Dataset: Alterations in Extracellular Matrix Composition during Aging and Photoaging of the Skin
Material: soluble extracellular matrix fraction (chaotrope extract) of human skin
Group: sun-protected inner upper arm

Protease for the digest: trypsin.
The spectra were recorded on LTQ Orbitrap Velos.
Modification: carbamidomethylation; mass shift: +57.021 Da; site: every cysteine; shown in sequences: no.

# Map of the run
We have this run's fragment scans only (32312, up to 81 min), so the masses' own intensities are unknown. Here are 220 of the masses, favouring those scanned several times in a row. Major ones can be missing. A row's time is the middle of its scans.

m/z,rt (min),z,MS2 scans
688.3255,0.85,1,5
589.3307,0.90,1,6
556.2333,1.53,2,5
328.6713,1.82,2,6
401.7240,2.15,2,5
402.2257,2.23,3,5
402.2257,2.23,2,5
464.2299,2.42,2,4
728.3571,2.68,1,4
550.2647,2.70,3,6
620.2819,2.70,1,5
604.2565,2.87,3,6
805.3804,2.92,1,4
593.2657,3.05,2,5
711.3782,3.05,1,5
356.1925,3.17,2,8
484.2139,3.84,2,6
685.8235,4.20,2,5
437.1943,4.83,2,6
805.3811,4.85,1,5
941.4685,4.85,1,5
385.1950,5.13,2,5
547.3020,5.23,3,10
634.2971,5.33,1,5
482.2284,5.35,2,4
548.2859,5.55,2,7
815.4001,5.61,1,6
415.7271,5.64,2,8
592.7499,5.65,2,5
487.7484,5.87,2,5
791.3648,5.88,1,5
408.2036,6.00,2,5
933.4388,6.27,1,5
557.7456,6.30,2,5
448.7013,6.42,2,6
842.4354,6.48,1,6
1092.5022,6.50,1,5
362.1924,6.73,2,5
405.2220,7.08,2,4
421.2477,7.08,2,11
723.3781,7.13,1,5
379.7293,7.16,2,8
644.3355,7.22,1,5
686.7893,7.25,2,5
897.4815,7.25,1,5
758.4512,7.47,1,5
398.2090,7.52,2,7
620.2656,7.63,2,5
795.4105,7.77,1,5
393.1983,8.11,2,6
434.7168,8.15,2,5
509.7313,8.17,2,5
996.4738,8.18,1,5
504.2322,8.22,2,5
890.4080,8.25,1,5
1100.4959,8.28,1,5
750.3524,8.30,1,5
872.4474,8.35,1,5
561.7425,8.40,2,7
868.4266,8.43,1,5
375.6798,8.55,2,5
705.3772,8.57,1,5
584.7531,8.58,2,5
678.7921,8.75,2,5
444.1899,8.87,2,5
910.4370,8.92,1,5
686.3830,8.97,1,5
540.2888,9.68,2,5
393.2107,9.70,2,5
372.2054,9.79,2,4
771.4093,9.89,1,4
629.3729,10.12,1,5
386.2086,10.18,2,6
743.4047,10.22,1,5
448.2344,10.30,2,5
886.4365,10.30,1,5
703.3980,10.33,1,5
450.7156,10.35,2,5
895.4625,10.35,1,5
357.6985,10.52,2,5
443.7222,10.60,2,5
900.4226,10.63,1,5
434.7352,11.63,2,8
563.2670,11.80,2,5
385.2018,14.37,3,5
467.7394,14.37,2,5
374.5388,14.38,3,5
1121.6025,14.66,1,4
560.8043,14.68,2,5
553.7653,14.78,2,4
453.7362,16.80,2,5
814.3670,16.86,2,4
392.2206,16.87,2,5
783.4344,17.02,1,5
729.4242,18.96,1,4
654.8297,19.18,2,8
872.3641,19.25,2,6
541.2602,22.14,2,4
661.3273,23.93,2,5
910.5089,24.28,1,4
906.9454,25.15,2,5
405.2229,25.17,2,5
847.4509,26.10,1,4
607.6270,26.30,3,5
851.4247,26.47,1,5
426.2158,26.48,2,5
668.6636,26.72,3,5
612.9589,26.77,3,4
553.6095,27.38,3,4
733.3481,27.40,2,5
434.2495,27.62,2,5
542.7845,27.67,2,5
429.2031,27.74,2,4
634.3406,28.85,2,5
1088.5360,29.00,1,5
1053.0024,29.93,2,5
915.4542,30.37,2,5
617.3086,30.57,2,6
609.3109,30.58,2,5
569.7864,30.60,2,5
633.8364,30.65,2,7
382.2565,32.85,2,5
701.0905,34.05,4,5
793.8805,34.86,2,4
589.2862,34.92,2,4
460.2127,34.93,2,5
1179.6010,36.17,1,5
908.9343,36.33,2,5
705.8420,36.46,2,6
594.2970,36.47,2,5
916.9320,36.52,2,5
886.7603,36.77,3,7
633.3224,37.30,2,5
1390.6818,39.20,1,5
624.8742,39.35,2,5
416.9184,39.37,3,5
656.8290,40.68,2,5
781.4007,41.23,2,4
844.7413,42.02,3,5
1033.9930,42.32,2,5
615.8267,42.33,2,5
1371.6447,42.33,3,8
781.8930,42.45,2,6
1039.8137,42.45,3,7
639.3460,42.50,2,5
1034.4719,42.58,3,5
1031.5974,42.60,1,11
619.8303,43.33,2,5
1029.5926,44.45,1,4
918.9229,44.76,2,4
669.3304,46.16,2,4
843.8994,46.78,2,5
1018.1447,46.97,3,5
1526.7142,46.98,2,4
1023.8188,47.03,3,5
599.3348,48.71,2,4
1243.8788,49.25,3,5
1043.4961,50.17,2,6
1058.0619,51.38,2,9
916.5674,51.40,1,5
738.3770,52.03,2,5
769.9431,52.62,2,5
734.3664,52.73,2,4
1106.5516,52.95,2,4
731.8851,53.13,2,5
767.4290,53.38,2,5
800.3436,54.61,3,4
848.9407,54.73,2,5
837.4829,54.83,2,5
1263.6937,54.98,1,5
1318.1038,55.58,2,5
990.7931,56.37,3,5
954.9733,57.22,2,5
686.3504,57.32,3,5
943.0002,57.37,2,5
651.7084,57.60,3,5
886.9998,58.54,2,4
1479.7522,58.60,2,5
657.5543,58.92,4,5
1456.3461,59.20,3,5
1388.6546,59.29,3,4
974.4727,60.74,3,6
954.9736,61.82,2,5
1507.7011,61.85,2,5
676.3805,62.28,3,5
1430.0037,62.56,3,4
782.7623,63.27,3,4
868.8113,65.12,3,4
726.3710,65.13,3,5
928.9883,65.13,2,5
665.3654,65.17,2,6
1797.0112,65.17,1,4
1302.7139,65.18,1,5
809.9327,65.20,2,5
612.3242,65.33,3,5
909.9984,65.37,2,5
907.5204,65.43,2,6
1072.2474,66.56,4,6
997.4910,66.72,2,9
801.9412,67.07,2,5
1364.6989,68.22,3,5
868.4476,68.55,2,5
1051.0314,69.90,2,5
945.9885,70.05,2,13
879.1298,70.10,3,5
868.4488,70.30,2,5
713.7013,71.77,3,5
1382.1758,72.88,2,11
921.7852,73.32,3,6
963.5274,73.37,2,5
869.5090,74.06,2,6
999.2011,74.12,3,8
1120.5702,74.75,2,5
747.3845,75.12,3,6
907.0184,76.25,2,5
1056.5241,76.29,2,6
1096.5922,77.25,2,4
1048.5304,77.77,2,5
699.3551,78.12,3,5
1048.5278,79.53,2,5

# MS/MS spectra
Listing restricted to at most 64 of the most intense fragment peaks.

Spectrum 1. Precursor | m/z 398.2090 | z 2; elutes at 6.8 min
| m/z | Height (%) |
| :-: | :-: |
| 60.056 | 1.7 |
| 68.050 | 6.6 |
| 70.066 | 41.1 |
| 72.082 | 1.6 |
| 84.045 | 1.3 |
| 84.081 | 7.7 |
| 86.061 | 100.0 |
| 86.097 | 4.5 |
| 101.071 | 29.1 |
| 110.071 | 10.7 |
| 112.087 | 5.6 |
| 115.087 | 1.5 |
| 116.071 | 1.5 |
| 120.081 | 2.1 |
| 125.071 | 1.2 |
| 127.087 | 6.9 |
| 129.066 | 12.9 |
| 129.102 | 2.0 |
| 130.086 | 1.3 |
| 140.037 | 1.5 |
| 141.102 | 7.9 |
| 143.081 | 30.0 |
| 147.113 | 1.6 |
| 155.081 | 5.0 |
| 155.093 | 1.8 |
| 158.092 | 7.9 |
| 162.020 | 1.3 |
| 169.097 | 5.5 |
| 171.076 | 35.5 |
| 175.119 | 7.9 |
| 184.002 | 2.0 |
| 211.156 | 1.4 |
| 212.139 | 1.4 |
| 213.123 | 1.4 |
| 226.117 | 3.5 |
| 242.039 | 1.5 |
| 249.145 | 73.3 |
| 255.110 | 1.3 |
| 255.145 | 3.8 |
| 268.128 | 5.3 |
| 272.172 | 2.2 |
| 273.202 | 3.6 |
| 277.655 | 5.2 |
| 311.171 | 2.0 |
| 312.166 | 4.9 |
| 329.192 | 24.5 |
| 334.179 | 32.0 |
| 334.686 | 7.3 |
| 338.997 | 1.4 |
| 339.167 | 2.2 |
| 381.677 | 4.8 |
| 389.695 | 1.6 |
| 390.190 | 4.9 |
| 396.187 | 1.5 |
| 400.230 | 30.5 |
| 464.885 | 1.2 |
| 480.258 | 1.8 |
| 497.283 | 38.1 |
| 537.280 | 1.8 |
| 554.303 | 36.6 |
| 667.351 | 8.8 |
Peak labels: 70.066 -> imm P | 101.071 -> a2 | 112.087 -> imm R-NH3 | 127.087 -> int(GP-CO) | 129.066 -> b2 | 141.102 -> int(PA-CO) | 143.081 -> int(P(+15.99)G-CO) | 155.081 -> int(GP) | 158.092 -> y1-NH3 | 169.097 -> int(PA) | 171.076 -> int(P(+15.99)G) | 175.119 -> y1 | 226.117 -> int(GPA) | 249.145 -> y5(2+) | 255.145 -> y2-NH3 | 268.128 -> int(P(+15.99)GP) | 272.172 -> y2 | 277.655 -> y6(2+) | 312.166 -> y3-NH3 | 329.192 -> y3 | 334.179 -> y7(2+) | 339.167 -> int(AP(+15.99)GP) | 389.695 -> prec-NH3(2+) | 396.187 -> b5 | 400.230 -> y4 | 480.258 -> y5-NH3 | 497.283 -> y5 | 537.280 -> y6-NH3 | 554.303 -> y6 | 667.351 -> y7
Best candidate: GAP(+15.99)GPAGPR (prob. 90%)
Protein: Collagen alpha-1(III) chain (COL3A1, P02461)

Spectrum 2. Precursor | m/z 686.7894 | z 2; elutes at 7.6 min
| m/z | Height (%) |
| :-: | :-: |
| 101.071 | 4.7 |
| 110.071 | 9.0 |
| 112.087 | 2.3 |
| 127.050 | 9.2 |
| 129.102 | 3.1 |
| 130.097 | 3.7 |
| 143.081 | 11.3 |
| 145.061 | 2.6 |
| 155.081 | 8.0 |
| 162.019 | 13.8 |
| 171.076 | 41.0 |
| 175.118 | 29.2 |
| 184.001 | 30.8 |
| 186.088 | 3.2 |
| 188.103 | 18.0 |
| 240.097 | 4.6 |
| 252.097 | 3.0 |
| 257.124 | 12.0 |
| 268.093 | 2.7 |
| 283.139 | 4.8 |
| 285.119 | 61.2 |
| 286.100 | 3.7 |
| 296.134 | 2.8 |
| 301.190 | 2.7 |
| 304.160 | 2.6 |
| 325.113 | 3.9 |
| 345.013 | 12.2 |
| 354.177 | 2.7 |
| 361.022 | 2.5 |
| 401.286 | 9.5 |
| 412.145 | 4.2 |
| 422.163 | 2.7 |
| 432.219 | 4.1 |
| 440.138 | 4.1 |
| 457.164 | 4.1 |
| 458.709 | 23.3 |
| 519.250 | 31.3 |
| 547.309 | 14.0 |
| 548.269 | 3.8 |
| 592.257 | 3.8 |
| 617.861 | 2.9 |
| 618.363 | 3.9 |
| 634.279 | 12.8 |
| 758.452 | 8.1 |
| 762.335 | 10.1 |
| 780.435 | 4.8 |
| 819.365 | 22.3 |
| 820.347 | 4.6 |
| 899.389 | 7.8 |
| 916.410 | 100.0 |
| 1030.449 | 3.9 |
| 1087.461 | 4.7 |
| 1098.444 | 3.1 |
Peak labels: 101.071 -> imm Q | 112.087 -> imm R-NH3 | 143.081 -> int(P(+15.99)G-CO) | 145.061 -> a2 | 155.081 -> int(PG) | 171.076 -> int(P(+15.99)G) | 175.118 -> y1 | 186.088 -> int(GQ) | 268.093 -> b3-H2O | 283.139 -> int(PGQ) | 285.119 -> int(P(+15.99)GN) | 286.100 -> b3 | 304.160 -> y2 | 325.113 -> b4-H2O | 432.219 -> y3 | 440.138 -> b5-NH3 | 457.164 -> b5 | 458.709 -> y8(2+) | 519.250 -> y4 | 592.257 -> y11-NH3(2+) | 634.279 -> y5 | 762.335 -> y6 | 819.365 -> y7 | 899.389 -> y8-NH3 | 916.410 -> y8 | 1030.449 -> y9 | 1087.461 -> y10
Best candidate: GDP(+15.99)GNPGQDSQER (prob. 70%); something else (prob. 30%)
Protein: Collagen alpha-3(VI) chain (COL6A3, P12111), if the peptide is right

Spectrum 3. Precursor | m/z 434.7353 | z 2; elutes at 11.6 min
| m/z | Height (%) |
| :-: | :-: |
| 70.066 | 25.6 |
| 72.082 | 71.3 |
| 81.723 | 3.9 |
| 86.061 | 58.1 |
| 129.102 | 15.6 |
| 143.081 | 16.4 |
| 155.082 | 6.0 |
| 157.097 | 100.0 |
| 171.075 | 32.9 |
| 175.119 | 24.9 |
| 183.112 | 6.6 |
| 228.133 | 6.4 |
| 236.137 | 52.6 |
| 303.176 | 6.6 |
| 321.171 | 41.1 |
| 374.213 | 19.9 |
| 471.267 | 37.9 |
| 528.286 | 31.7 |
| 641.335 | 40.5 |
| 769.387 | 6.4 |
Peak labels: 70.066 -> imm P | 72.082 -> imm V | 129.102 -> a2 | 143.081 -> int(P(+15.99)G-CO) | 155.082 -> int(GP) | 157.097 -> b2 | 171.075 -> int(P(+15.99)G) | 175.119 -> y1 | 228.133 -> b3 | 236.137 -> y5(2+) | 303.176 -> y3 | 321.171 -> y7(2+) | 374.213 -> y4 | 471.267 -> y5 | 528.286 -> y6 | 641.335 -> y7 | 769.387 -> y9
Best candidate: VGAP(+15.99)GPAGAR (prob. 90%)
Protein: Collagen alpha-2(I) chain (COL1A2, P08123)

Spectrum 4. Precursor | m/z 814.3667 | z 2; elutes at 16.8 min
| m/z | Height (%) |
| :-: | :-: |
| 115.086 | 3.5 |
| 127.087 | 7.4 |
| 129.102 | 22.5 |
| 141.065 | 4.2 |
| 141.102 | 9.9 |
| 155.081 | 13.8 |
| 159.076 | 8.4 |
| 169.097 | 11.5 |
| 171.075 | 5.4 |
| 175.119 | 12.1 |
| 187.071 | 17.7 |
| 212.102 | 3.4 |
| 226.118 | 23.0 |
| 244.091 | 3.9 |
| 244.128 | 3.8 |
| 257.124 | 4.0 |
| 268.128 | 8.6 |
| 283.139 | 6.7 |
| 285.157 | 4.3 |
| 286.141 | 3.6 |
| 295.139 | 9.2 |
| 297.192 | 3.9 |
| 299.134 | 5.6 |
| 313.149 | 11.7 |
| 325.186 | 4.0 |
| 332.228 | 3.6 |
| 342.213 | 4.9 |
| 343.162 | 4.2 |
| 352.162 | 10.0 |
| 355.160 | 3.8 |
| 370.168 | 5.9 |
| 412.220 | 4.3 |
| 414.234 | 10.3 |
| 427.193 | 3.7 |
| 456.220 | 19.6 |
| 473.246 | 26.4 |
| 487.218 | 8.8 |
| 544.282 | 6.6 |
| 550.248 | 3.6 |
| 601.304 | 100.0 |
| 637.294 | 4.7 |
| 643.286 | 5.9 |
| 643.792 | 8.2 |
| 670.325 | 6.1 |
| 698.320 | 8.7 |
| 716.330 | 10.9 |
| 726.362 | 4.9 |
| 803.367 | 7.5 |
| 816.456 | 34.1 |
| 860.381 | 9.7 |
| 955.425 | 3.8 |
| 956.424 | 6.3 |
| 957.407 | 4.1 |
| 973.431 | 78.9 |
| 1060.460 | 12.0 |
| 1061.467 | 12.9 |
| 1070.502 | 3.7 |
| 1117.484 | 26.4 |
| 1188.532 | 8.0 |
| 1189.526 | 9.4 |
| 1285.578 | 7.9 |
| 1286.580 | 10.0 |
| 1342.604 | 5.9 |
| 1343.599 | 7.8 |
Peak labels: 129.102 -> y1-H2O | 159.076 -> a2 | 187.071 -> b2 | 332.228 -> y3
Best candidate: ADDKETCFAEEGKK (prob. 55%); REEETERHEQER (prob. 10%); something else (prob. 35%)
Protein: Albumin (ALB, P02768), if the peptide is right

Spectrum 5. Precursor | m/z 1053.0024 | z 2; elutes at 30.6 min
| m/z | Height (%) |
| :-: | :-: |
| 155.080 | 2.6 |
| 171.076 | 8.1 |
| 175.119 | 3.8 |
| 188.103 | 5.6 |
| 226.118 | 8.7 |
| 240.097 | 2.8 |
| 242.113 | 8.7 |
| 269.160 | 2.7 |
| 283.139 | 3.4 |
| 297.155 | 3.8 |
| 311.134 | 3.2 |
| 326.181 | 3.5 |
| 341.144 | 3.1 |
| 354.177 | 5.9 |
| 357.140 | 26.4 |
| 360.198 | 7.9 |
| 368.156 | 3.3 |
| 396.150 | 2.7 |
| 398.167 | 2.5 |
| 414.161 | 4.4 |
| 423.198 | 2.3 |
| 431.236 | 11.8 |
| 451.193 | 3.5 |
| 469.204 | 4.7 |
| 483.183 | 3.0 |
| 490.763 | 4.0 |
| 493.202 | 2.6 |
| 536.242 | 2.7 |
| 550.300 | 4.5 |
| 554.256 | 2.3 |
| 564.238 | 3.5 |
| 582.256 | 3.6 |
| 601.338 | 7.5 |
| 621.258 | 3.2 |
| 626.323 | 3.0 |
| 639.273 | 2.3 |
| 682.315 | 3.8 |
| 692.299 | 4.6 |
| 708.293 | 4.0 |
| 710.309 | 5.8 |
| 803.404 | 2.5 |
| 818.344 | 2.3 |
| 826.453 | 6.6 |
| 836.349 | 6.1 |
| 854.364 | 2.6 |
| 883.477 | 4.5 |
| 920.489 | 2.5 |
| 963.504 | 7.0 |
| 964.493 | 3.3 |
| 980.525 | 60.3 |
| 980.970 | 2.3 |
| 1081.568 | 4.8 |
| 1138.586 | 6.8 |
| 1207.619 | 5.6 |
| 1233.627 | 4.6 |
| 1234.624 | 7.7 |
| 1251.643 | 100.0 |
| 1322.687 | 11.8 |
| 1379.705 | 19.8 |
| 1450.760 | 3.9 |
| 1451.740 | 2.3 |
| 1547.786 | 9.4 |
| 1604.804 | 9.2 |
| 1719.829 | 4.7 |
Peak labels: 155.080 -> int(GP) | 171.076 -> int(P(+15.99)G) | 175.119 -> y1 | 226.118 -> int(PQ) | 240.097 -> b3-H2O | 242.113 -> int(P(+15.99)GA) | 283.139 -> int(GPQ) | 297.155 -> int(PAGA) | 341.144 -> int(ADGP) | 357.140 -> int(P(+15.99)GAD) | 360.198 -> y3 | 368.156 -> b5-H2O | 414.161 -> int(P(+15.99)GADG) | 431.236 -> y4 | 483.183 -> b6-H2O | 550.300 -> int(PGPQGI) | 601.338 -> y6 | 626.323 -> y13(2+) | 708.293 -> b9-H2O | 826.453 -> y8 | 836.349 -> b11-H2O | 854.364 -> b11 | 883.477 -> y9 | 963.504 -> y10-NH3 | 980.525 -> y10 | 980.970 -> y22(2+) | 1081.568 -> y11 | 1138.586 -> y12 | 1233.627 -> y13-H2O | 1234.624 -> y13-NH3 | 1251.643 -> y13 | 1322.687 -> y14 | 1379.705 -> y15 | 1450.760 -> y16 | 1547.786 -> y17 | 1604.804 -> y18 | 1719.829 -> y19
Best candidate: GSP(+15.99)GADGPAGAP(+15.99)GTPGPQGIAGQR (prob. 70%); something else (prob. 30%)
Protein: Collagen alpha-1(I) chain (COL1A1, P02452), if the peptide is right

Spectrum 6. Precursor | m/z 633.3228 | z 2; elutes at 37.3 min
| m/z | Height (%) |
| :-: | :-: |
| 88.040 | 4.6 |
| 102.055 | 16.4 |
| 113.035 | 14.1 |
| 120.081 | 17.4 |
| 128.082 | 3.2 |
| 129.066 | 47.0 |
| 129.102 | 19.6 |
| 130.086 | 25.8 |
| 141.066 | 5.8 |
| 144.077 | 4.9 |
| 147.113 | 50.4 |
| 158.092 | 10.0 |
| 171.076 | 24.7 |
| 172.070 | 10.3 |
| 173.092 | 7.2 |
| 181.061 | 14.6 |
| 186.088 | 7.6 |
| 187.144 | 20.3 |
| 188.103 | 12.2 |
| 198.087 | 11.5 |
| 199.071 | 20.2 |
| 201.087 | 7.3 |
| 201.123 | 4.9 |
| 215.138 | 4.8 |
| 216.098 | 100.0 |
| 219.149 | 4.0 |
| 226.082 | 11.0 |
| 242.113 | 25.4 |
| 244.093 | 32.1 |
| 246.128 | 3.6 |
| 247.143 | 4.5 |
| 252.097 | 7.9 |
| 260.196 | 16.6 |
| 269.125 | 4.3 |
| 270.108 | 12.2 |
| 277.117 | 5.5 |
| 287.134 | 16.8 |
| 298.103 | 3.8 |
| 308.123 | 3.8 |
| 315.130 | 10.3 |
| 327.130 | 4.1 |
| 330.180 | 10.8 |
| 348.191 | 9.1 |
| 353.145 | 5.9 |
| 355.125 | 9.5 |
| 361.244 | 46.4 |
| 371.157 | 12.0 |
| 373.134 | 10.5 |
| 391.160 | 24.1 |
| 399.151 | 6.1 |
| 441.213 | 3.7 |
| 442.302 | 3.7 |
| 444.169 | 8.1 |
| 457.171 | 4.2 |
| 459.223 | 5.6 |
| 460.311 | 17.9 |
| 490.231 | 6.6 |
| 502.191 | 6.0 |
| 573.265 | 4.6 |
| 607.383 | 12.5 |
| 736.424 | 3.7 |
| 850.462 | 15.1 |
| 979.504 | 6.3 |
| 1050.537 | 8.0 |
Peak labels: 102.055 -> imm E | 120.081 -> imm F | 129.102 -> y1-H2O | 130.086 -> y1-NH3 | 147.113 -> y1 | 158.092 -> int(NA-CO) | 173.092 -> int(AE-CO) | 186.088 -> int(NA) | 187.144 -> int(TI-CO) | 188.103 -> a2 | 198.087 -> b2-H2O | 199.071 -> b2-NH3 | 201.087 -> int(AE) | 201.123 -> int(VT) | 215.138 -> int(TI) | 216.098 -> b2 | 219.149 -> int(FV-CO) | 226.082 -> int(EN-H2O) | 244.093 -> int(EN) | 247.143 -> int(FV) | 260.196 -> y2 | 269.125 -> b3-H2O | 270.108 -> b3-NH3 | 277.117 -> int(EF) | 287.134 -> b3 | 315.130 -> int(NAE) | 330.180 -> int(FVT-H2O) | 348.191 -> int(FVT) | 355.125 -> int(ENE-H2O) | 361.244 -> y3 | 373.134 -> int(ENE) | 391.160 -> int(NEF) | 399.151 -> b4-NH3 | 442.302 -> y4-H2O | 444.169 -> int(AENE) | 460.311 -> y4 | 490.231 -> int(NEFV) | 607.383 -> y5 | 736.424 -> y6 | 850.462 -> y7 | 979.504 -> y8 | 1050.537 -> y9
Best candidate: TNAENEFVTIK (prob. 99%)
Protein: Keratin, type II cytoskeletal 1 (KRT1, P04264) (or a close relative)

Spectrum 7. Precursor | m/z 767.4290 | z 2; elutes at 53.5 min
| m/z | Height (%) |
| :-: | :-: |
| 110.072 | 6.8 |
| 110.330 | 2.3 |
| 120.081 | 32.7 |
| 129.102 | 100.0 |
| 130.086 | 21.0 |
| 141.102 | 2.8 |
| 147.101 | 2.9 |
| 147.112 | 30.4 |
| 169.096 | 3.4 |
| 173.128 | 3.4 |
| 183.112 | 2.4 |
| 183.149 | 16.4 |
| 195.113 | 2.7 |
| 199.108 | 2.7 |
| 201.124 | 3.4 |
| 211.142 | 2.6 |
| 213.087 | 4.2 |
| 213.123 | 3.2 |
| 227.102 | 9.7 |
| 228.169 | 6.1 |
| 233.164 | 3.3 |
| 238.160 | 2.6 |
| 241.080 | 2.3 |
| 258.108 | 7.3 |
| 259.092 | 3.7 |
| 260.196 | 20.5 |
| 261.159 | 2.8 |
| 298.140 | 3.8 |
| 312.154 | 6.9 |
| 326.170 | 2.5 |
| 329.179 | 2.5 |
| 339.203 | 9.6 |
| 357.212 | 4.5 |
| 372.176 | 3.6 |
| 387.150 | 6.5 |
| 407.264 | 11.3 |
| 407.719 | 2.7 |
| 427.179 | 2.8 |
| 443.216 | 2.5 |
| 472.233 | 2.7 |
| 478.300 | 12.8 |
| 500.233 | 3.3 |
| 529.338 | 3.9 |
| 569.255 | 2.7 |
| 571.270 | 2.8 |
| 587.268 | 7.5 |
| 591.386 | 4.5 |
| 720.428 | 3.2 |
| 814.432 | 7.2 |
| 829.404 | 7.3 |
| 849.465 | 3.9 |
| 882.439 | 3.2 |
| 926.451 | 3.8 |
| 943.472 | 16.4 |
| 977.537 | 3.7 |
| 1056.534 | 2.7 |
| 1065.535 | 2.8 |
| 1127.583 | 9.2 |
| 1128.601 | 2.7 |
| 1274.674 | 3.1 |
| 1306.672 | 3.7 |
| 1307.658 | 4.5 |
Peak labels: 120.081 -> imm F | 129.102 -> y1-H2O | 130.086 -> y1-NH3 | 147.112 -> y1 | 173.128 -> int(SL-CO) | 183.112 -> int(SL-H2O) | 201.124 -> int(SL) | 211.142 -> b2-NH3 | 228.169 -> b2 | 233.164 -> int(FL-CO) | 241.080 -> int(EE-H2O) | 258.108 -> int(QE) | 259.092 -> int(EE) | 260.196 -> y2 | 261.159 -> int(FL) | 329.179 -> int(SLQ) | 339.203 -> b3-H2O | 357.212 -> b3 | 372.176 -> int(EEI) | 387.150 -> int(QEE) | 407.264 -> y3 | 407.719 -> b7(2+) | 472.233 -> b8(2+) | 478.300 -> y4 | 500.233 -> int(LQEE) | 591.386 -> y5 | 720.428 -> y6 | 814.432 -> b7 | 849.465 -> y7 | 926.451 -> b8-NH3 | 943.472 -> b8 | 977.537 -> y8 | 1127.583 -> b10 | 1274.674 -> b11 | 1306.672 -> y11
Best candidate: KVESLQEEIAFLK (prob. 99%)
Protein: Vimentin (VIM, P08670)

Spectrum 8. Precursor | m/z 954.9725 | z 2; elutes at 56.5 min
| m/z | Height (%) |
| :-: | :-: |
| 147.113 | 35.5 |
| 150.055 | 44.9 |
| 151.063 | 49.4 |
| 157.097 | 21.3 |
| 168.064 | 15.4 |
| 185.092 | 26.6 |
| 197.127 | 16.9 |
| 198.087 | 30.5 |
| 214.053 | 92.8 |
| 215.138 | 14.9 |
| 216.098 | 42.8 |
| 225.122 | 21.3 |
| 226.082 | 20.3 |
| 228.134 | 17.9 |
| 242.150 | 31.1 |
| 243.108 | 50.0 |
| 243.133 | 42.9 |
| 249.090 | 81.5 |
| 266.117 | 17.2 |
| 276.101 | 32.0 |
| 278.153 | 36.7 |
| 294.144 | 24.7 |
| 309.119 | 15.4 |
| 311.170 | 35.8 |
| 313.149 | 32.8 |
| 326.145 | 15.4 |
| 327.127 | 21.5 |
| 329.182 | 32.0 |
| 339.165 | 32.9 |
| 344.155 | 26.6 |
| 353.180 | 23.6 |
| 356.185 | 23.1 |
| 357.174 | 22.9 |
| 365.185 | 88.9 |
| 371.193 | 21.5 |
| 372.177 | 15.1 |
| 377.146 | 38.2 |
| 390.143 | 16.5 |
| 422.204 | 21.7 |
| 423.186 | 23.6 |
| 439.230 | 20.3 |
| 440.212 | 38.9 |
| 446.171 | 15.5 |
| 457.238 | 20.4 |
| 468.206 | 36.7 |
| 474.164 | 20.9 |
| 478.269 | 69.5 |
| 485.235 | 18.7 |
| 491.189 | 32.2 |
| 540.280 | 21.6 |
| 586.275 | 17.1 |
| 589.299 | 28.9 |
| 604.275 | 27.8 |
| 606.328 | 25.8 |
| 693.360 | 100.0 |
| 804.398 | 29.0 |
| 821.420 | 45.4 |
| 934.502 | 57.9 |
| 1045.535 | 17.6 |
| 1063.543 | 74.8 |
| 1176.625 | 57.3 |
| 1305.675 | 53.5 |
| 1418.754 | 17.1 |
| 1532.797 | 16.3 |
Peak labels: 147.113 -> y1 | 185.092 -> b2-CH4SO | 198.087 -> int(QS-H2O) | 215.138 -> int(LE-CO) | 216.098 -> int(QS) | 225.122 -> int(LE-H2O) | 228.134 -> int(NL) | 242.150 -> int(LQ) | 243.108 -> int(QN) | 243.133 -> int(LE) | 249.090 -> b2 | 276.101 -> int(M(+15.99)Q) | 278.153 -> y2 | 311.170 -> int(LQS-H2O) | 313.149 -> b3-CH4SO | 326.145 -> int(QSQ-H2O) | 329.182 -> int(LQS) | 339.165 -> int(NLE-H2O) | 344.155 -> int(QSQ) | 353.180 -> int(ELQ-H2O) | 357.174 -> int(NLE) | 365.185 -> y3 | 371.193 -> int(ELQ) | 372.177 -> int(EIE) | 377.146 -> b3 | 390.143 -> int(M(+15.99)QN) | 457.238 -> int(LQSQ) | 474.164 -> b4-NH3 | 478.269 -> y4 | 485.235 -> int(QNLE) | 491.189 -> b4 | 540.280 -> b5-CH4SO | 589.299 -> y5-NH3 | 604.275 -> b5 | 606.328 -> y5 | 693.360 -> y6 | 804.398 -> y7-NH3 | 821.420 -> y7 | 934.502 -> y8 | 1045.535 -> y9-H2O | 1063.543 -> y9 | 1176.625 -> y10 | 1305.675 -> y11 | 1418.754 -> y12 | 1532.797 -> y13
Best candidate: TM(+15.99)QNLEIELQSQLSMK (prob. 99%)
Protein: Keratin, type I cytoskeletal 14 (KRT14, P02533) (or a close relative)

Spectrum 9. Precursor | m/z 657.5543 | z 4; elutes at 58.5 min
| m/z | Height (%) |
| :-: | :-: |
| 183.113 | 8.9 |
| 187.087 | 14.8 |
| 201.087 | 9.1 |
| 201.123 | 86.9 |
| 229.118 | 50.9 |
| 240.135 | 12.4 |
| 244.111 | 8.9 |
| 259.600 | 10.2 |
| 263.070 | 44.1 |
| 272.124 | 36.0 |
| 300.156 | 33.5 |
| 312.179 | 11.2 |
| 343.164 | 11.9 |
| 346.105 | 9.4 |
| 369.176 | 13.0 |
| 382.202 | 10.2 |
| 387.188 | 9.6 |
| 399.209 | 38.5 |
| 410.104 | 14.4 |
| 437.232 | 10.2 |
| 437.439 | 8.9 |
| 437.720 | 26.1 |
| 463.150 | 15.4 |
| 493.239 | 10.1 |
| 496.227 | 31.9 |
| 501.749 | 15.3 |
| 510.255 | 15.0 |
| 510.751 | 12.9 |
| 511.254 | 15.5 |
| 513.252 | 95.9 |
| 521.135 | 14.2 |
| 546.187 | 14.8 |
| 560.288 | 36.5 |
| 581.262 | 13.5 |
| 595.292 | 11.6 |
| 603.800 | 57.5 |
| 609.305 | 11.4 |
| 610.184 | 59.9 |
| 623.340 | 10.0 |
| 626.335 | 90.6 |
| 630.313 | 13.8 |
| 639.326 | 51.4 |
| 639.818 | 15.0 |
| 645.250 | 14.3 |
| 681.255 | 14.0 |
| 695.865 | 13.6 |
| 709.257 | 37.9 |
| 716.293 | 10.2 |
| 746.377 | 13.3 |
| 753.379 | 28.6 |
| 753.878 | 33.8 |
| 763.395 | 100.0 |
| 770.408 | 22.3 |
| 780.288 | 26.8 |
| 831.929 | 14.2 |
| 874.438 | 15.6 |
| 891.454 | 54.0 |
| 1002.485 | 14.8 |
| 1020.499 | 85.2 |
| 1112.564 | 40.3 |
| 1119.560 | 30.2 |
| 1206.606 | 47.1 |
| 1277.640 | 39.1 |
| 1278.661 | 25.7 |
Peak labels: 201.087 -> b2 | 201.123 -> int(DL-CO) | 229.118 -> int(DL) | 263.070 -> int(M(+15.99)D) | 272.124 -> int(GVD) | 300.156 -> int(DLA) | 312.179 -> y2 | 382.202 -> y6(2+) | 387.188 -> int(DLAS) | 399.209 -> y3 | 410.104 -> int(M(+15.99)DM(+15.99)) | 437.232 -> y7-H2O(2+) | 437.720 -> y7-NH3(2+) | 463.150 -> b4 | 496.227 -> y4-NH3 | 501.749 -> y8-H2O(2+) | 510.751 -> y8(2+) | 511.254 -> y8(2+) isotope | 513.252 -> y4 | 546.187 -> b5-CH4SO | 560.288 -> y9(2+) | 595.292 -> y10-NH3(2+) | 603.800 -> y10(2+) | 609.305 -> y5-NH3 | 610.184 -> b5 | 626.335 -> y5 | 630.313 -> y11-H2O(2+) | 639.326 -> y11(2+) | 645.250 -> b6-CH4SO | 681.255 -> a6 | 695.865 -> y12(2+) | 709.257 -> b6 | 716.293 -> b7-CH4SO | 746.377 -> y6-NH3 | 753.379 -> y13(2+) | 753.878 -> y13(2+) isotope | 763.395 -> y6 | 780.288 -> b7 | 874.438 -> y7-NH3 | 891.454 -> y7 | 1002.485 -> y8-H2O | 1020.499 -> y8 | 1119.560 -> y9 | 1206.606 -> y10 | 1277.640 -> y11
Best candidate: AEM(+15.99)DM(+15.99)VAWGVDLASVEQHINSHR (prob. 99%)
Protein: Desmoplakin (DSP, P15924)

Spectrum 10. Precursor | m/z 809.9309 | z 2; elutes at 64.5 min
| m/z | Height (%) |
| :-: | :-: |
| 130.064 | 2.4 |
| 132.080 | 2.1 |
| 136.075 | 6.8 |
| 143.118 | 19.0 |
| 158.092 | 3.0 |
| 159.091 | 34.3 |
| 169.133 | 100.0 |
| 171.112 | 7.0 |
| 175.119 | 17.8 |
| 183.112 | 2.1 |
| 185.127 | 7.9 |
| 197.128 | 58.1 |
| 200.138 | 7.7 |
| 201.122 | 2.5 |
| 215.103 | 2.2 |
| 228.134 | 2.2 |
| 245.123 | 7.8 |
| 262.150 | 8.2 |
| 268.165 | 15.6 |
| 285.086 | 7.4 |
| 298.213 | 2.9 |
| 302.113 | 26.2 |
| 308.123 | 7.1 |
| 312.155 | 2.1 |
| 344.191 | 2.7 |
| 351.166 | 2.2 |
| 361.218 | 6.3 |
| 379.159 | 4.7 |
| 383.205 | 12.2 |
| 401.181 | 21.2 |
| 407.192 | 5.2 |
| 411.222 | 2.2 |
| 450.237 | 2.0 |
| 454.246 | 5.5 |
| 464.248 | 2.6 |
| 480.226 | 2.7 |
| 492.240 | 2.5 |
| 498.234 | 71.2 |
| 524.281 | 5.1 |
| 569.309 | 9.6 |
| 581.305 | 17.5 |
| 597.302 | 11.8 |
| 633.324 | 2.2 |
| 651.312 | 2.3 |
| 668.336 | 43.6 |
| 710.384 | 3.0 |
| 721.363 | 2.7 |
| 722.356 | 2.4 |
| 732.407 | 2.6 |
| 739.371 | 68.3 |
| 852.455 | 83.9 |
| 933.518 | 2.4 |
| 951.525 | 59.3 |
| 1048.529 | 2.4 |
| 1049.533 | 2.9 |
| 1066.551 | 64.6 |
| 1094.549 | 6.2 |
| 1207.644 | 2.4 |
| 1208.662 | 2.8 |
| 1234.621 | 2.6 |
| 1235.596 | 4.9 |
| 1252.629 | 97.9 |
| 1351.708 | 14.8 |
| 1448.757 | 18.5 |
Peak labels: 136.075 -> imm Y | 143.118 -> a2 | 158.092 -> y1-NH3 | 159.091 -> imm W | 169.133 -> int(VP-CO) | 171.112 -> b2 | 175.119 -> y1 | 185.127 -> int(LA) | 197.128 -> int(VP) | 215.103 -> int(DV) | 245.123 -> y2-NH3 | 262.150 -> y2 | 268.165 -> b3 | 302.113 -> int(WD) | 308.123 -> int(SGY) | 344.191 -> y3-NH3 | 361.218 -> y3 | 379.159 -> int(ASGY) | 383.205 -> int(PVW) | 401.181 -> int(VWD) | 407.192 -> int(SGYV) | 498.234 -> int(PVWD) | 524.281 -> y4 | 581.305 -> y5 | 597.302 -> int(PVWDV) | 651.312 -> y6-NH3 | 668.336 -> b6 | 710.384 -> int(PVWDVL) | 721.363 -> y7-H2O | 739.371 -> y7 | 852.455 -> y8 | 933.518 -> b9-H2O | 951.525 -> b9 | 1049.533 -> y10-NH3 | 1066.551 -> y10 | 1234.621 -> y11-H2O | 1235.596 -> y11-NH3 | 1252.629 -> y11 | 1351.708 -> y12 | 1448.757 -> y13
Best candidate: AVPVWDVLASGYVSR (prob. 99%)
Protein: Epiplakin (EPPK1, P58107)

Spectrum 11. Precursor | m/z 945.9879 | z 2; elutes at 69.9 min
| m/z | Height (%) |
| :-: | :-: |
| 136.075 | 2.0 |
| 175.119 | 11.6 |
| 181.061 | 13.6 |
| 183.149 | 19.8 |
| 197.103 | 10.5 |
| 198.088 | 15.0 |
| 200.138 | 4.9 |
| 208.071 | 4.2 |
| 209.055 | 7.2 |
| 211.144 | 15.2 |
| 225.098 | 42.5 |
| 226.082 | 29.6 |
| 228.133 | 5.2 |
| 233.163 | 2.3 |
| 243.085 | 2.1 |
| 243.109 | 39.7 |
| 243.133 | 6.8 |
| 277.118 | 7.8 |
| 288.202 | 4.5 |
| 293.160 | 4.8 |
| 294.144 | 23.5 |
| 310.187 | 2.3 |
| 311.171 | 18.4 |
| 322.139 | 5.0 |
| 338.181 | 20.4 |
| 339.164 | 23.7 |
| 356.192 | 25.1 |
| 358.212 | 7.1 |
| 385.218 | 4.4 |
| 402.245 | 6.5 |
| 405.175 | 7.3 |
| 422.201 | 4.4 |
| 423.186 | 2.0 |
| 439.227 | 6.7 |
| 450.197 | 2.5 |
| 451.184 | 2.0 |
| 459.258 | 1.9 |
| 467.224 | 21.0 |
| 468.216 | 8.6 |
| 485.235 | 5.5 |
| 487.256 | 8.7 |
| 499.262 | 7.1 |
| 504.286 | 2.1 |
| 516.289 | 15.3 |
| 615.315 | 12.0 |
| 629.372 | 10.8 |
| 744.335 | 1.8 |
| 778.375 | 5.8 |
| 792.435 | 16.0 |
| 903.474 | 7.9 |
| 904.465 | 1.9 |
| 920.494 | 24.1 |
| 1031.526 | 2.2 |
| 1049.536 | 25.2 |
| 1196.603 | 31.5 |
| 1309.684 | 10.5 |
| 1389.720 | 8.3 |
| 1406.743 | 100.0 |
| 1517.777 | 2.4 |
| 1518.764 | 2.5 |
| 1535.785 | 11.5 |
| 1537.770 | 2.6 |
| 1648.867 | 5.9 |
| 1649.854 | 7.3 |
Peak labels: 136.075 -> imm Y | 175.119 -> y1 | 183.149 -> int(PL-CO) | 200.138 -> int(NL-CO) | 211.144 -> int(PL) | 225.098 -> b2-H2O | 226.082 -> b2-NH3 | 228.133 -> int(NL) | 243.109 -> b2 | 243.133 -> int(LE) | 277.118 -> int(FE) | 288.202 -> y2 | 338.181 -> b3-H2O | 339.164 -> b3-NH3 | 356.192 -> b3 | 358.212 -> int(PLF) | 385.218 -> y3-NH3 | 402.245 -> y3 | 405.175 -> int(FEQ) | 467.224 -> b4-H2O | 485.235 -> b4 | 487.256 -> int(EPLF) | 499.262 -> y4-NH3 | 516.289 -> y4 | 615.315 -> int(PLFEQ) | 629.372 -> y5 | 778.375 -> int(PLFEQY) | 792.435 -> y6 | 903.474 -> y7-NH3 | 920.494 -> y7 | 1031.526 -> y8-H2O | 1049.536 -> y8 | 1196.603 -> y9 | 1309.684 -> y10 | 1389.720 -> y11-NH3 | 1406.743 -> y11 | 1517.777 -> y12-H2O | 1518.764 -> y12-NH3 | 1535.785 -> y12 | 1648.867 -> y13
Best candidate: QNLEPLFEQYINNLR (prob. 99%)
Protein: Keratin, type II cytoskeletal 5 (KRT5, P13647) (or a close relative)

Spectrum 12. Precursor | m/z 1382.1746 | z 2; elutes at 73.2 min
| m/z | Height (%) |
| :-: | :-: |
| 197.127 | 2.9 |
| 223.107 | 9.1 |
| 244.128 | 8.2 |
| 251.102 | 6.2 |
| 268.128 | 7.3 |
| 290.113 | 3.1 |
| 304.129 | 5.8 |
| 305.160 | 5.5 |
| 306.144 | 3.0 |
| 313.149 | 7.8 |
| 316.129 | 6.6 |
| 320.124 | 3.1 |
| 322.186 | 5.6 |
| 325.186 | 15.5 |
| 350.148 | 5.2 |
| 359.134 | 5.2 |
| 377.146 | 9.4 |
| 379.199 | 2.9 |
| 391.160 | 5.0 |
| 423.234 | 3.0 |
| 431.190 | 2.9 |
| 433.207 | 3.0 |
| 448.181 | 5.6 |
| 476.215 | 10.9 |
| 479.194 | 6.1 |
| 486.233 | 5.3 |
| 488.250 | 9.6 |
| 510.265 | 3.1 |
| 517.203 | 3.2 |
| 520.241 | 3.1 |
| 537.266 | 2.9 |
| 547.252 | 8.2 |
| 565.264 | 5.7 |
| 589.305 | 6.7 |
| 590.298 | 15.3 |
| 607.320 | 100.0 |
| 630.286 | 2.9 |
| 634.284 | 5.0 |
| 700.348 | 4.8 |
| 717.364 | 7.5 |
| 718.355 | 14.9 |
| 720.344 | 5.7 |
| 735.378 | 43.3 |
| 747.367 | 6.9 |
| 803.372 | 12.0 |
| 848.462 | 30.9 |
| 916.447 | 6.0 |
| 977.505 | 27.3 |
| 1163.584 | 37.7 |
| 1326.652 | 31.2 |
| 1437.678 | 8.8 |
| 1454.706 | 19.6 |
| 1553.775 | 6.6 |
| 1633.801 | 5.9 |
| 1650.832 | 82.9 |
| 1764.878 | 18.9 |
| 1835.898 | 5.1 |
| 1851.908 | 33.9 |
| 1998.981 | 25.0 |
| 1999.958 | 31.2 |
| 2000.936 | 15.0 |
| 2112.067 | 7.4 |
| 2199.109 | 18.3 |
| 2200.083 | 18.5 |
Peak labels: 197.127 -> int(PV) | 223.107 -> int(SY-CO) | 244.128 -> int(SGV) | 251.102 -> int(SY) | 304.129 -> b3-H2O | 305.160 -> y2-NH3 | 313.149 -> int(QPS) | 316.129 -> int(WE) | 322.186 -> y2 | 325.186 -> int(PVQ) | 350.148 -> int(YW) | 391.160 -> b4-H2O | 423.234 -> y3 | 433.207 -> int(PSTF) | 448.181 -> b5-H2O | 479.194 -> int(YWE) | 488.250 -> int(PVQY) | 510.265 -> y4 | 537.266 -> a6 | 547.252 -> b6-H2O | 565.264 -> b6 | 589.305 -> y5-H2O | 590.298 -> y5-NH3 | 607.320 -> y5 | 634.284 -> b7-H2O | 717.364 -> y6-H2O | 718.355 -> y6-NH3 | 735.378 -> y6 | 747.367 -> b8-H2O | 803.372 -> int(PVQYWE) | 848.462 -> y7 | 977.505 -> y8 | 1163.584 -> y9 | 1326.652 -> y10 | 1437.678 -> b14 | 1454.706 -> y11 | 1553.775 -> y12 | 1633.801 -> y13-NH3 | 1650.832 -> y13 | 1764.878 -> y14 | 1851.908 -> y15 | 1998.981 -> y16 | 2112.067 -> y17 | 2199.109 -> y18
Best candidate: ASYSGVSLFSNPVQYWEIQPSTFR (prob. 99%)
Protein: Decorin (DCN, P07585)

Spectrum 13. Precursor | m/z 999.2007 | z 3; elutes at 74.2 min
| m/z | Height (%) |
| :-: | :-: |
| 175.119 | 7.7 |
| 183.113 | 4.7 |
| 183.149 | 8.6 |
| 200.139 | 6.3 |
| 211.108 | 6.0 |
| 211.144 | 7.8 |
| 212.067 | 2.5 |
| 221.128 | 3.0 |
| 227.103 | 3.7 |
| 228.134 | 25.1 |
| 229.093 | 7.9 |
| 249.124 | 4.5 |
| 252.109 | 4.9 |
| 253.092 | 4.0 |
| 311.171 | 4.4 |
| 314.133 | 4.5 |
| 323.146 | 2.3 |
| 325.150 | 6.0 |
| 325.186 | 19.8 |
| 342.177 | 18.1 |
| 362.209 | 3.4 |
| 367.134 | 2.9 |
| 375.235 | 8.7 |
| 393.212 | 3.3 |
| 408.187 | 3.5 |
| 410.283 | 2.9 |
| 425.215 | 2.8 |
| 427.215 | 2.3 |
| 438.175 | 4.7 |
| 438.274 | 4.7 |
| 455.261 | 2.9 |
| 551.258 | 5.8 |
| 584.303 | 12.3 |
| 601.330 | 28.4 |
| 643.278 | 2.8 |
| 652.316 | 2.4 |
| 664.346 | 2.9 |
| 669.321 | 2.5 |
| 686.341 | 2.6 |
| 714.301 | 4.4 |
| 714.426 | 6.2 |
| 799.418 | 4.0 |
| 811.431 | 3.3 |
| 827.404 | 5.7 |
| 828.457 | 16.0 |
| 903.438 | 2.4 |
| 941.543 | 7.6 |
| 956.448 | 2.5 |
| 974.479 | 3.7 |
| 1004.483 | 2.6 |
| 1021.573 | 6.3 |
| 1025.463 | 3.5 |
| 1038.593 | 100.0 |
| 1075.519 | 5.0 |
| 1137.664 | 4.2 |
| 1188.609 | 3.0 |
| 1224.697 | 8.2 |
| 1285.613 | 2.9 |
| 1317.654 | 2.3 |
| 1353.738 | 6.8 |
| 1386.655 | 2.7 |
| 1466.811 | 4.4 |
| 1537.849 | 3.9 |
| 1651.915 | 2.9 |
Peak labels: 175.119 -> y1 | 183.149 -> int(PL-CO) | 200.139 -> a2 | 211.108 -> b2-NH3 | 211.144 -> int(PL) | 221.128 -> int(TF-CO) | 227.103 -> int(PE) | 228.134 -> b2 | 229.093 -> int(NN) | 249.124 -> int(TF) | 252.109 -> int(HN) | 253.092 -> int(DH) | 314.133 -> int(PES) | 323.146 -> int(HNA) | 325.150 -> b3-NH3 | 325.186 -> int(PLN) | 342.177 -> b3 | 362.209 -> int(LTF) | 367.134 -> int(DHN) | 375.235 -> y3 | 427.215 -> int(LPES) | 438.175 -> int(DHNA) | 438.274 -> int(PLNL) | 455.261 -> b4 | 584.303 -> y5-NH3 | 601.330 -> y5 | 811.431 -> y7-NH3 | 828.457 -> y7 | 941.543 -> y8 | 1021.573 -> y9-NH3 | 1038.593 -> y9 | 1137.664 -> y10 | 1224.697 -> y11 | 1353.738 -> y12 | 1466.811 -> y13 | 1537.849 -> y14 | 1651.915 -> y15
Best candidate: LNNLTFLYLDHNALESVPLNLPESLR (prob. 99%)
Protein: Mimecan (OGN, P20774)

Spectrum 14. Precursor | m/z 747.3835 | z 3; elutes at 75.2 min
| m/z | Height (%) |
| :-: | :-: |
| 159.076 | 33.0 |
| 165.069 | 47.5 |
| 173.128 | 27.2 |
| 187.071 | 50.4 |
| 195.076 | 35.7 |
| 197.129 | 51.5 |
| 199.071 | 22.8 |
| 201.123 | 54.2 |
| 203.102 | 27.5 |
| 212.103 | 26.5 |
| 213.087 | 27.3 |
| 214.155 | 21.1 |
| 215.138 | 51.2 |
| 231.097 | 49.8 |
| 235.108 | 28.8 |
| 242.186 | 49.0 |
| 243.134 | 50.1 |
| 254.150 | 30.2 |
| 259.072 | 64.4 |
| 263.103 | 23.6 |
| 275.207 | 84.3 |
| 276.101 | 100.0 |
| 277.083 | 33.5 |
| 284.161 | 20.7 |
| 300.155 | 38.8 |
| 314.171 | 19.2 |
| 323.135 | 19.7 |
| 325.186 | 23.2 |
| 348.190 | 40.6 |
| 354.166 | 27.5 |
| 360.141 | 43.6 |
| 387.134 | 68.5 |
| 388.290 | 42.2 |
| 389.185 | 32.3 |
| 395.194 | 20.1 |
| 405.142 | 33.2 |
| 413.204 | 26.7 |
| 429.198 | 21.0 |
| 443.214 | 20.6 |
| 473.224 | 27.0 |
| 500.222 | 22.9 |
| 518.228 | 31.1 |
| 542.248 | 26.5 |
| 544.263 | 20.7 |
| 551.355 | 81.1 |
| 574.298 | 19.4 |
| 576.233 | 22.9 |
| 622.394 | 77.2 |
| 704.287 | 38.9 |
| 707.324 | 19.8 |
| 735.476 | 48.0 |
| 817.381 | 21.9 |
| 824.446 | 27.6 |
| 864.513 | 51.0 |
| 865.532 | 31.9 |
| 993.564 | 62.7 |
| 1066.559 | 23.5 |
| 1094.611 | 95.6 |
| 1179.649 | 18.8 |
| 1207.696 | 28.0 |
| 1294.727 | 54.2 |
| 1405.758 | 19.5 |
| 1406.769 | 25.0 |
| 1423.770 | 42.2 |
Peak labels: 159.076 -> a2 | 187.071 -> b2 | 275.207 -> y2 | 300.155 -> b3 | 314.171 -> int(ELA) | 348.190 -> int(LAY) | 360.141 -> int(TEE) | 387.134 -> int(EM(+15.99)Q-H2O) | 388.290 -> y3 | 389.185 -> int(M(+15.99)QI) | 405.142 -> int(EM(+15.99)Q) | 429.198 -> b4 | 443.214 -> int(EELA) | 473.224 -> int(LTEE) | 518.228 -> int(LEM(+15.99)Q) | 551.355 -> y4 | 576.233 -> b5 | 622.394 -> y5 | 704.287 -> b6 | 735.476 -> y6 | 817.381 -> b7 | 824.446 -> y14-NH3(2+) | 864.513 -> y7 | 993.564 -> y8 | 1094.611 -> y9 | 1207.696 -> y10 | 1294.727 -> y11 | 1405.758 -> y12-H2O | 1406.769 -> y12-H2O isotope | 1423.770 -> y12
Best candidate: ADLEM(+15.99)QIESLTEELAYLKK (prob. 99%)
Protein: Keratin, type I cytoskeletal 10 (KRT10, P13645) (or a close relative)

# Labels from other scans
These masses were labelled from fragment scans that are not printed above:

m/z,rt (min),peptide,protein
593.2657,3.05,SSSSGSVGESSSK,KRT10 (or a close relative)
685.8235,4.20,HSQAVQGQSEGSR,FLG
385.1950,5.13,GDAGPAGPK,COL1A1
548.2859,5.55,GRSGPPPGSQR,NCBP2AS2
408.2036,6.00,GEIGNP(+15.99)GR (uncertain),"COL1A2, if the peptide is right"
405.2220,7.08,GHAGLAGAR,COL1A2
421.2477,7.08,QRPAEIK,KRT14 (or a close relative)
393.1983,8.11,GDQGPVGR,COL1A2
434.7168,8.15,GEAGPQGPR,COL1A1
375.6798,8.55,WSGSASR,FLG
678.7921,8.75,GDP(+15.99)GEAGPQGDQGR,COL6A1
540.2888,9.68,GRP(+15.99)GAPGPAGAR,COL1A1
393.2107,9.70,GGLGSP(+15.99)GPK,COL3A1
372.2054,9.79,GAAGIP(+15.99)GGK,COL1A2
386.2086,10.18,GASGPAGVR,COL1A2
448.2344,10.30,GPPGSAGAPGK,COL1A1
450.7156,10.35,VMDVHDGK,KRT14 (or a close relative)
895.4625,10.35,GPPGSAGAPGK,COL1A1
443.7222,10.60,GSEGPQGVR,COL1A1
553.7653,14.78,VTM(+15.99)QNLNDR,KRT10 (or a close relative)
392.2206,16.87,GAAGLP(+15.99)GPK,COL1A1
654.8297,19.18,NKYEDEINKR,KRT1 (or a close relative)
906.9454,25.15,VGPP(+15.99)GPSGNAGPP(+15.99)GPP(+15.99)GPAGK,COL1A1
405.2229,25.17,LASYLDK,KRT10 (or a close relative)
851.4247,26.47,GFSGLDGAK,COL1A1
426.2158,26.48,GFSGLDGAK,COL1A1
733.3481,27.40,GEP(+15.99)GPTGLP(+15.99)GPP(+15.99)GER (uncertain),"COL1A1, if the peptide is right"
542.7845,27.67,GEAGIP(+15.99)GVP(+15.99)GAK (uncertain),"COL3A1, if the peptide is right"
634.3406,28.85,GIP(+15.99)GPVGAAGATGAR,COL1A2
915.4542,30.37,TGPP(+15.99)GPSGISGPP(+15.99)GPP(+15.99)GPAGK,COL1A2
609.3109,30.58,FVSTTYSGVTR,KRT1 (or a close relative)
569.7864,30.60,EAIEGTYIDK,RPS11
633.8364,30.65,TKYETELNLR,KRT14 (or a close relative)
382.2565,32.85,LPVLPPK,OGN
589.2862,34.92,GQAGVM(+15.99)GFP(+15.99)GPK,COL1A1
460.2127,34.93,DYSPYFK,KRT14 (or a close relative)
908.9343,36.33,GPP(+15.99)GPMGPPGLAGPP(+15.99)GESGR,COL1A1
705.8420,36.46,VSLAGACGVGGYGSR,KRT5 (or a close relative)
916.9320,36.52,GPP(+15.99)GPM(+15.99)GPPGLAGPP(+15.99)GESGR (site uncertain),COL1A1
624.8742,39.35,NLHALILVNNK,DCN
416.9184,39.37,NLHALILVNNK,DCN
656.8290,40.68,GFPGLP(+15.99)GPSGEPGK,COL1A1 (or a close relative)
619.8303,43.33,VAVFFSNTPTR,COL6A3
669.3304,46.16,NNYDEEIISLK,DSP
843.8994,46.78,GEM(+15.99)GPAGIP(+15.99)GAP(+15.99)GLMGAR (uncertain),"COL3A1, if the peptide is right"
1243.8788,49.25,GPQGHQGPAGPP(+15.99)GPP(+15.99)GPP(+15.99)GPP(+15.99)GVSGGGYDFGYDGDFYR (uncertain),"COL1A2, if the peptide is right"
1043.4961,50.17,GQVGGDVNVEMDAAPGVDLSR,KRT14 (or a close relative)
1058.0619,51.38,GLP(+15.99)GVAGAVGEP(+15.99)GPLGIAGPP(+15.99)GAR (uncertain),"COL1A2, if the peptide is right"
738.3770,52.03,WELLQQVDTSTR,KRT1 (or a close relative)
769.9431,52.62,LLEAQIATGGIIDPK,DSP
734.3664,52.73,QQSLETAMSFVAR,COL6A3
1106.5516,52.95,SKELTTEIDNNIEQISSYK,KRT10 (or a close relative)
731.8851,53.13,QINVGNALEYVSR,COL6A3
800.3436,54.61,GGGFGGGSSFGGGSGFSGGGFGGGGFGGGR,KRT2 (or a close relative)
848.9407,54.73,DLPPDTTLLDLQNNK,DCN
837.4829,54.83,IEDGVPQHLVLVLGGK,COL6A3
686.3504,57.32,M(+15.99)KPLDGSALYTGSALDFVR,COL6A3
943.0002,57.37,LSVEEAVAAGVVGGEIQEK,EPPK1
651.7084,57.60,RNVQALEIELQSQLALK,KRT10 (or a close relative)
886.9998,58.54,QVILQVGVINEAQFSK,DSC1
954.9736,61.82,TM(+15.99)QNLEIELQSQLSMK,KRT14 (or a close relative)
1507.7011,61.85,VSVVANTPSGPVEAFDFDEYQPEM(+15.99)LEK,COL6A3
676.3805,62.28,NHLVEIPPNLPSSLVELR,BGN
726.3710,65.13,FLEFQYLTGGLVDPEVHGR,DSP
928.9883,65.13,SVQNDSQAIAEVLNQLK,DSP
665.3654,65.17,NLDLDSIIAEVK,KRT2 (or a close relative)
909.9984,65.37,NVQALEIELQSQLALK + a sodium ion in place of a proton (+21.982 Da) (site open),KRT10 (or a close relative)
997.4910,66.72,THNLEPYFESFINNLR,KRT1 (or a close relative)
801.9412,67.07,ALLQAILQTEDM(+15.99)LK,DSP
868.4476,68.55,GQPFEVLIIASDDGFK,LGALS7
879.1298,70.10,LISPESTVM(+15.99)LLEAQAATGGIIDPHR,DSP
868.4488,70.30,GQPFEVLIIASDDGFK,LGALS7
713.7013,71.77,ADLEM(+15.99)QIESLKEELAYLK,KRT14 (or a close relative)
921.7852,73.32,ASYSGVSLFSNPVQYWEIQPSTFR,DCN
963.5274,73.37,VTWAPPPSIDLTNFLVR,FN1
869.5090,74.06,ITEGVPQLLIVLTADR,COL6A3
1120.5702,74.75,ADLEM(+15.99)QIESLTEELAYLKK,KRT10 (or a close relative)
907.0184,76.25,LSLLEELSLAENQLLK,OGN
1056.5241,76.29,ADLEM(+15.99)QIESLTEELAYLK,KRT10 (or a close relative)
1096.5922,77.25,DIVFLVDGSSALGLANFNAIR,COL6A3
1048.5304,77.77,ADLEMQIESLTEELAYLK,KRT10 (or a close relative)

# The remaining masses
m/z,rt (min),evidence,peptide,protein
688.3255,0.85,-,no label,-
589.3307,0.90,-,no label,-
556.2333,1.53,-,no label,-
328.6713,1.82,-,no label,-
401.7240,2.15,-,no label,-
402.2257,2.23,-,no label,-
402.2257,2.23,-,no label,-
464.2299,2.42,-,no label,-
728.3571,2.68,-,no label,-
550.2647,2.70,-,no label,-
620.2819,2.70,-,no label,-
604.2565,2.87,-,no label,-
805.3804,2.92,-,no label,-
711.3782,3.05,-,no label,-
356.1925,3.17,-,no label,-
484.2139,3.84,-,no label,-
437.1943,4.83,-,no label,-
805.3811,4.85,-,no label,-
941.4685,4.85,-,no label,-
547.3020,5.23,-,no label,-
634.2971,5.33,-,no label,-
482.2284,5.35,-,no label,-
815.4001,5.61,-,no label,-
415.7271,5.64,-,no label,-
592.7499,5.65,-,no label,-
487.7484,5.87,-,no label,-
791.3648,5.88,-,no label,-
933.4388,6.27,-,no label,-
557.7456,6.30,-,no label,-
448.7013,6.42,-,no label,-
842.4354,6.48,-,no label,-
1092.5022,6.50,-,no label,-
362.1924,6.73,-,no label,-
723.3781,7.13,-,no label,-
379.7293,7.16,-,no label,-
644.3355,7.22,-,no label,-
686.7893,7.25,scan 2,GDP(+15.99)GNPGQDSQER (uncertain),"COL6A3, if the peptide is right"
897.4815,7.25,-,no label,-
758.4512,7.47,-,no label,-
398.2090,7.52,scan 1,GAP(+15.99)GPAGPR,COL3A1
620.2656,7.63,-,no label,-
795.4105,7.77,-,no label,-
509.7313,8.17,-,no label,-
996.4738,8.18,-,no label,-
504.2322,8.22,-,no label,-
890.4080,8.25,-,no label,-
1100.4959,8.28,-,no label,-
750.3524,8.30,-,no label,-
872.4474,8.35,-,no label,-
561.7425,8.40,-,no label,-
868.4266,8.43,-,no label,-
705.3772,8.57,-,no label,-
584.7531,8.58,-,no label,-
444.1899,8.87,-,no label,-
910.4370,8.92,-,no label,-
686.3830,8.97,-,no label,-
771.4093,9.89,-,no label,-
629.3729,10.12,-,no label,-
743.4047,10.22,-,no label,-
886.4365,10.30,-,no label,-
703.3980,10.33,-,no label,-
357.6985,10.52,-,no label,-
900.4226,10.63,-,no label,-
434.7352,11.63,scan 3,VGAP(+15.99)GPAGAR,COL1A2
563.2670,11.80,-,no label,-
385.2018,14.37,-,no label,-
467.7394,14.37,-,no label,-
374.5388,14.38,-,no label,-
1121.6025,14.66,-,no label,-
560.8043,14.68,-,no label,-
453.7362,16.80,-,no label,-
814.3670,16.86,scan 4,ADDKETCFAEEGKK (uncertain),"ALB, if the peptide is right"
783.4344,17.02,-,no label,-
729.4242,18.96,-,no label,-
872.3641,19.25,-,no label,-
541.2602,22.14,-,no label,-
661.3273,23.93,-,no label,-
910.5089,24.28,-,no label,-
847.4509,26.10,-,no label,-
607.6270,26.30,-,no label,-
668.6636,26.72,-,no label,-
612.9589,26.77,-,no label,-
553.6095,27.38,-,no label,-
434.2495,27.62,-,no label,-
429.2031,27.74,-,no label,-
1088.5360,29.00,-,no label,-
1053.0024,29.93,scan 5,GSP(+15.99)GADGPAGAP(+15.99)GTPGPQGIAGQR (uncertain),"COL1A1, if the peptide is right"
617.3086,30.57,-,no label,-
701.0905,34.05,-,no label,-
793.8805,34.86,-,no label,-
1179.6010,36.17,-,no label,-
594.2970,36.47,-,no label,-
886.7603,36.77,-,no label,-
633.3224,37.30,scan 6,TNAENEFVTIK,KRT1 (or a close relative)
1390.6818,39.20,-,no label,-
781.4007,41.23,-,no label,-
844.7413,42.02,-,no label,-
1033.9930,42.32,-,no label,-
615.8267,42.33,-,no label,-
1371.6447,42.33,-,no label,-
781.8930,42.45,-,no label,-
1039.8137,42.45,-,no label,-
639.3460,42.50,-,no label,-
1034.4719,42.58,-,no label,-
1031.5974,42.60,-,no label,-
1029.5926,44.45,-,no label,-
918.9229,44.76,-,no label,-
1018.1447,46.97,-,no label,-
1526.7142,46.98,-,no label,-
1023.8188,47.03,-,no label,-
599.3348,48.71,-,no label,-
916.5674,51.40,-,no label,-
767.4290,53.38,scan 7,KVESLQEEIAFLK,VIM
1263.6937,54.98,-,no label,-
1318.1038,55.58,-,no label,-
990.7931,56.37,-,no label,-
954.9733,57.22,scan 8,TM(+15.99)QNLEIELQSQLSMK,KRT14 (or a close relative)
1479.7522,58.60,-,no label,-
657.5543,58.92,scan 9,AEM(+15.99)DM(+15.99)VAWGVDLASVEQHINSHR,DSP
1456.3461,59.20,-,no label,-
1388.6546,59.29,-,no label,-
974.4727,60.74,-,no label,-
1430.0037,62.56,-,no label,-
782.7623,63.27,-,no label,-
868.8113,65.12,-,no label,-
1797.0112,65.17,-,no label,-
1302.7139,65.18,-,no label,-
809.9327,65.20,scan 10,AVPVWDVLASGYVSR,EPPK1
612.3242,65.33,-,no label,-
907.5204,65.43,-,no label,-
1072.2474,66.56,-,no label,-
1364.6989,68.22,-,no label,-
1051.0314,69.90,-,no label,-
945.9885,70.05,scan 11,QNLEPLFEQYINNLR,KRT5 (or a close relative)
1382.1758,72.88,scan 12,ASYSGVSLFSNPVQYWEIQPSTFR,DCN
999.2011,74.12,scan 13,LNNLTFLYLDHNALESVPLNLPESLR,OGN
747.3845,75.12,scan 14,ADLEM(+15.99)QIESLTEELAYLKK,KRT10 (or a close relative)
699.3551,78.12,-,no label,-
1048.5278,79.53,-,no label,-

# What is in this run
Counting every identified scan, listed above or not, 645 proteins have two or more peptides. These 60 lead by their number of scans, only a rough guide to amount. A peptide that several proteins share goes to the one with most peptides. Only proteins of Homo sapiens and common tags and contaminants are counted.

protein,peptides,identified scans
"Keratin, type I cytoskeletal 10 (KRT10, P13645)",78,864
"Keratin, type II cytoskeletal 1 (KRT1, P04264)",66,551
"Collagen alpha-3(VI) chain (COL6A3, P12111)",163,448
"Desmoplakin (DSP, P15924)",197,400
"Keratin, type II cytoskeletal 2 epidermal (KRT2, P35908)",75,379
"Keratin, type I cytoskeletal 14 (KRT14, P02533)",52,364
"Collagen alpha-1(I) chain (COL1A1, P02452)",59,326
"Keratin, type II cytoskeletal 5 (KRT5, P13647)",51,292
"Neuroblast differentiation-associated protein AHNAK (AHNAK, Q09666)",180,247
"Collagen alpha-2(I) chain (COL1A2, P08123)",65,239
"Plectin (PLEC, Q15149)",177,224
"Filaggrin (FLG, P20930)",84,188
"Collagen alpha-1(VI) chain (COL6A1, P12109)",52,179
"Epiplakin (EPPK1, P58107)",111,176
"Tenascin-X (TNXB, P22105)",117,157
"Collagen alpha-1(III) chain (COL3A1, P02461)",41,152
"Fibrillin-1 (FBN1, P35555)",88,144
"Collagen alpha-2(VI) chain (COL6A2, P12110)",38,129
"Galectin-7 (LGALS7, P47929)",10,126
"Decorin (DCN, P07585)",36,117
"Vimentin (VIM, P08670)",43,113
"Spectrin alpha chain, non-erythrocytic 1 (SPTAN1, Q13813)",81,96
"Basement membrane-specific heparan sulfate proteoglycan core protein (HSPG2, P98160)",74,94
"Junction plakoglobin (JUP, P14923)",41,94
"Prelamin-A/C (LMNA, P02545)",49,89
"Periostin (POSTN, Q15063)",41,85
"Albumin (ALB, P02768)",45,82
"Mimecan (OGN, P20774)",22,82
"Myosin-9 (MYH9, P35579)",59,75
"Periplakin (PPL, O60437)",61,74
"Plakophilin-1 (PKP1, Q13835)",37,74
"Desmoglein-1 (DSG1, Q02413)",33,72
"Filaggrin-2 (FLG2, Q5D862)",43,71
"Collagen alpha-1(XIV) chain (COL14A1, Q05707)",47,67
"Collagen alpha-1(VII) chain (COL7A1, Q02388)",51,66
"Envoplakin (EVPL, Q92817)",59,65
"Transforming growth factor-beta-induced protein ig-h3 (TGFBI, Q15582)",28,62
"Keratin, type I cytoskeletal 15 (KRT15, P19012)",28,61
"Biglycan (BGN, P21810)",15,56
"Filamin-A (FLNA, P21333)",49,55
"Tubulin beta-4B chain (TUBB4B, P68371)",25,55
"Protein AHNAK2 (AHNAK2, Q8IVF2)",40,50
"Prolargin (PRELP, P51888)",21,50
"Isoform 3 of Dystonin (DST, Q03001-3)",48,49
"Fibronectin (FN1, P02751)",38,48
"Desmocollin-3 (DSC3, Q14574)",31,48
"Actin, cytoplasmic 1 (ACTB, P60709)",19,46
"Lumican (LUM, P51884)",13,46
"Microfibril-associated glycoprotein 4 (MFAP4, P55083)",14,45
"Collagen alpha-1(XII) chain (COL12A1, Q99715)",36,43
"Heat shock 70 kDa protein 1A (HSPA1A, P0DMV8)",24,43
"Suprabasin (SBSN, Q6UWP8)",23,43
"Desmocollin-1 (DSC1, Q08554)",28,41
"Clathrin heavy chain 1 (CLTC, Q00610)",32,38
"Tripartite motif-containing protein 29 (TRIM29, Q14134)",24,38
"Tubulin alpha-1A chain (TUBA1A, Q71U36) (or a close relative)",21,38
"Keratin, type I cytoskeletal 9 (KRT9, P35527)",22,36
"Keratin, type II cytoskeletal 1b (KRT77, Q7Z794)",23,34
"Filamin-B (FLNB, O75369)",31,33
"Spectrin beta chain, non-erythrocytic 2 (SPTBN2, O15020)",30,32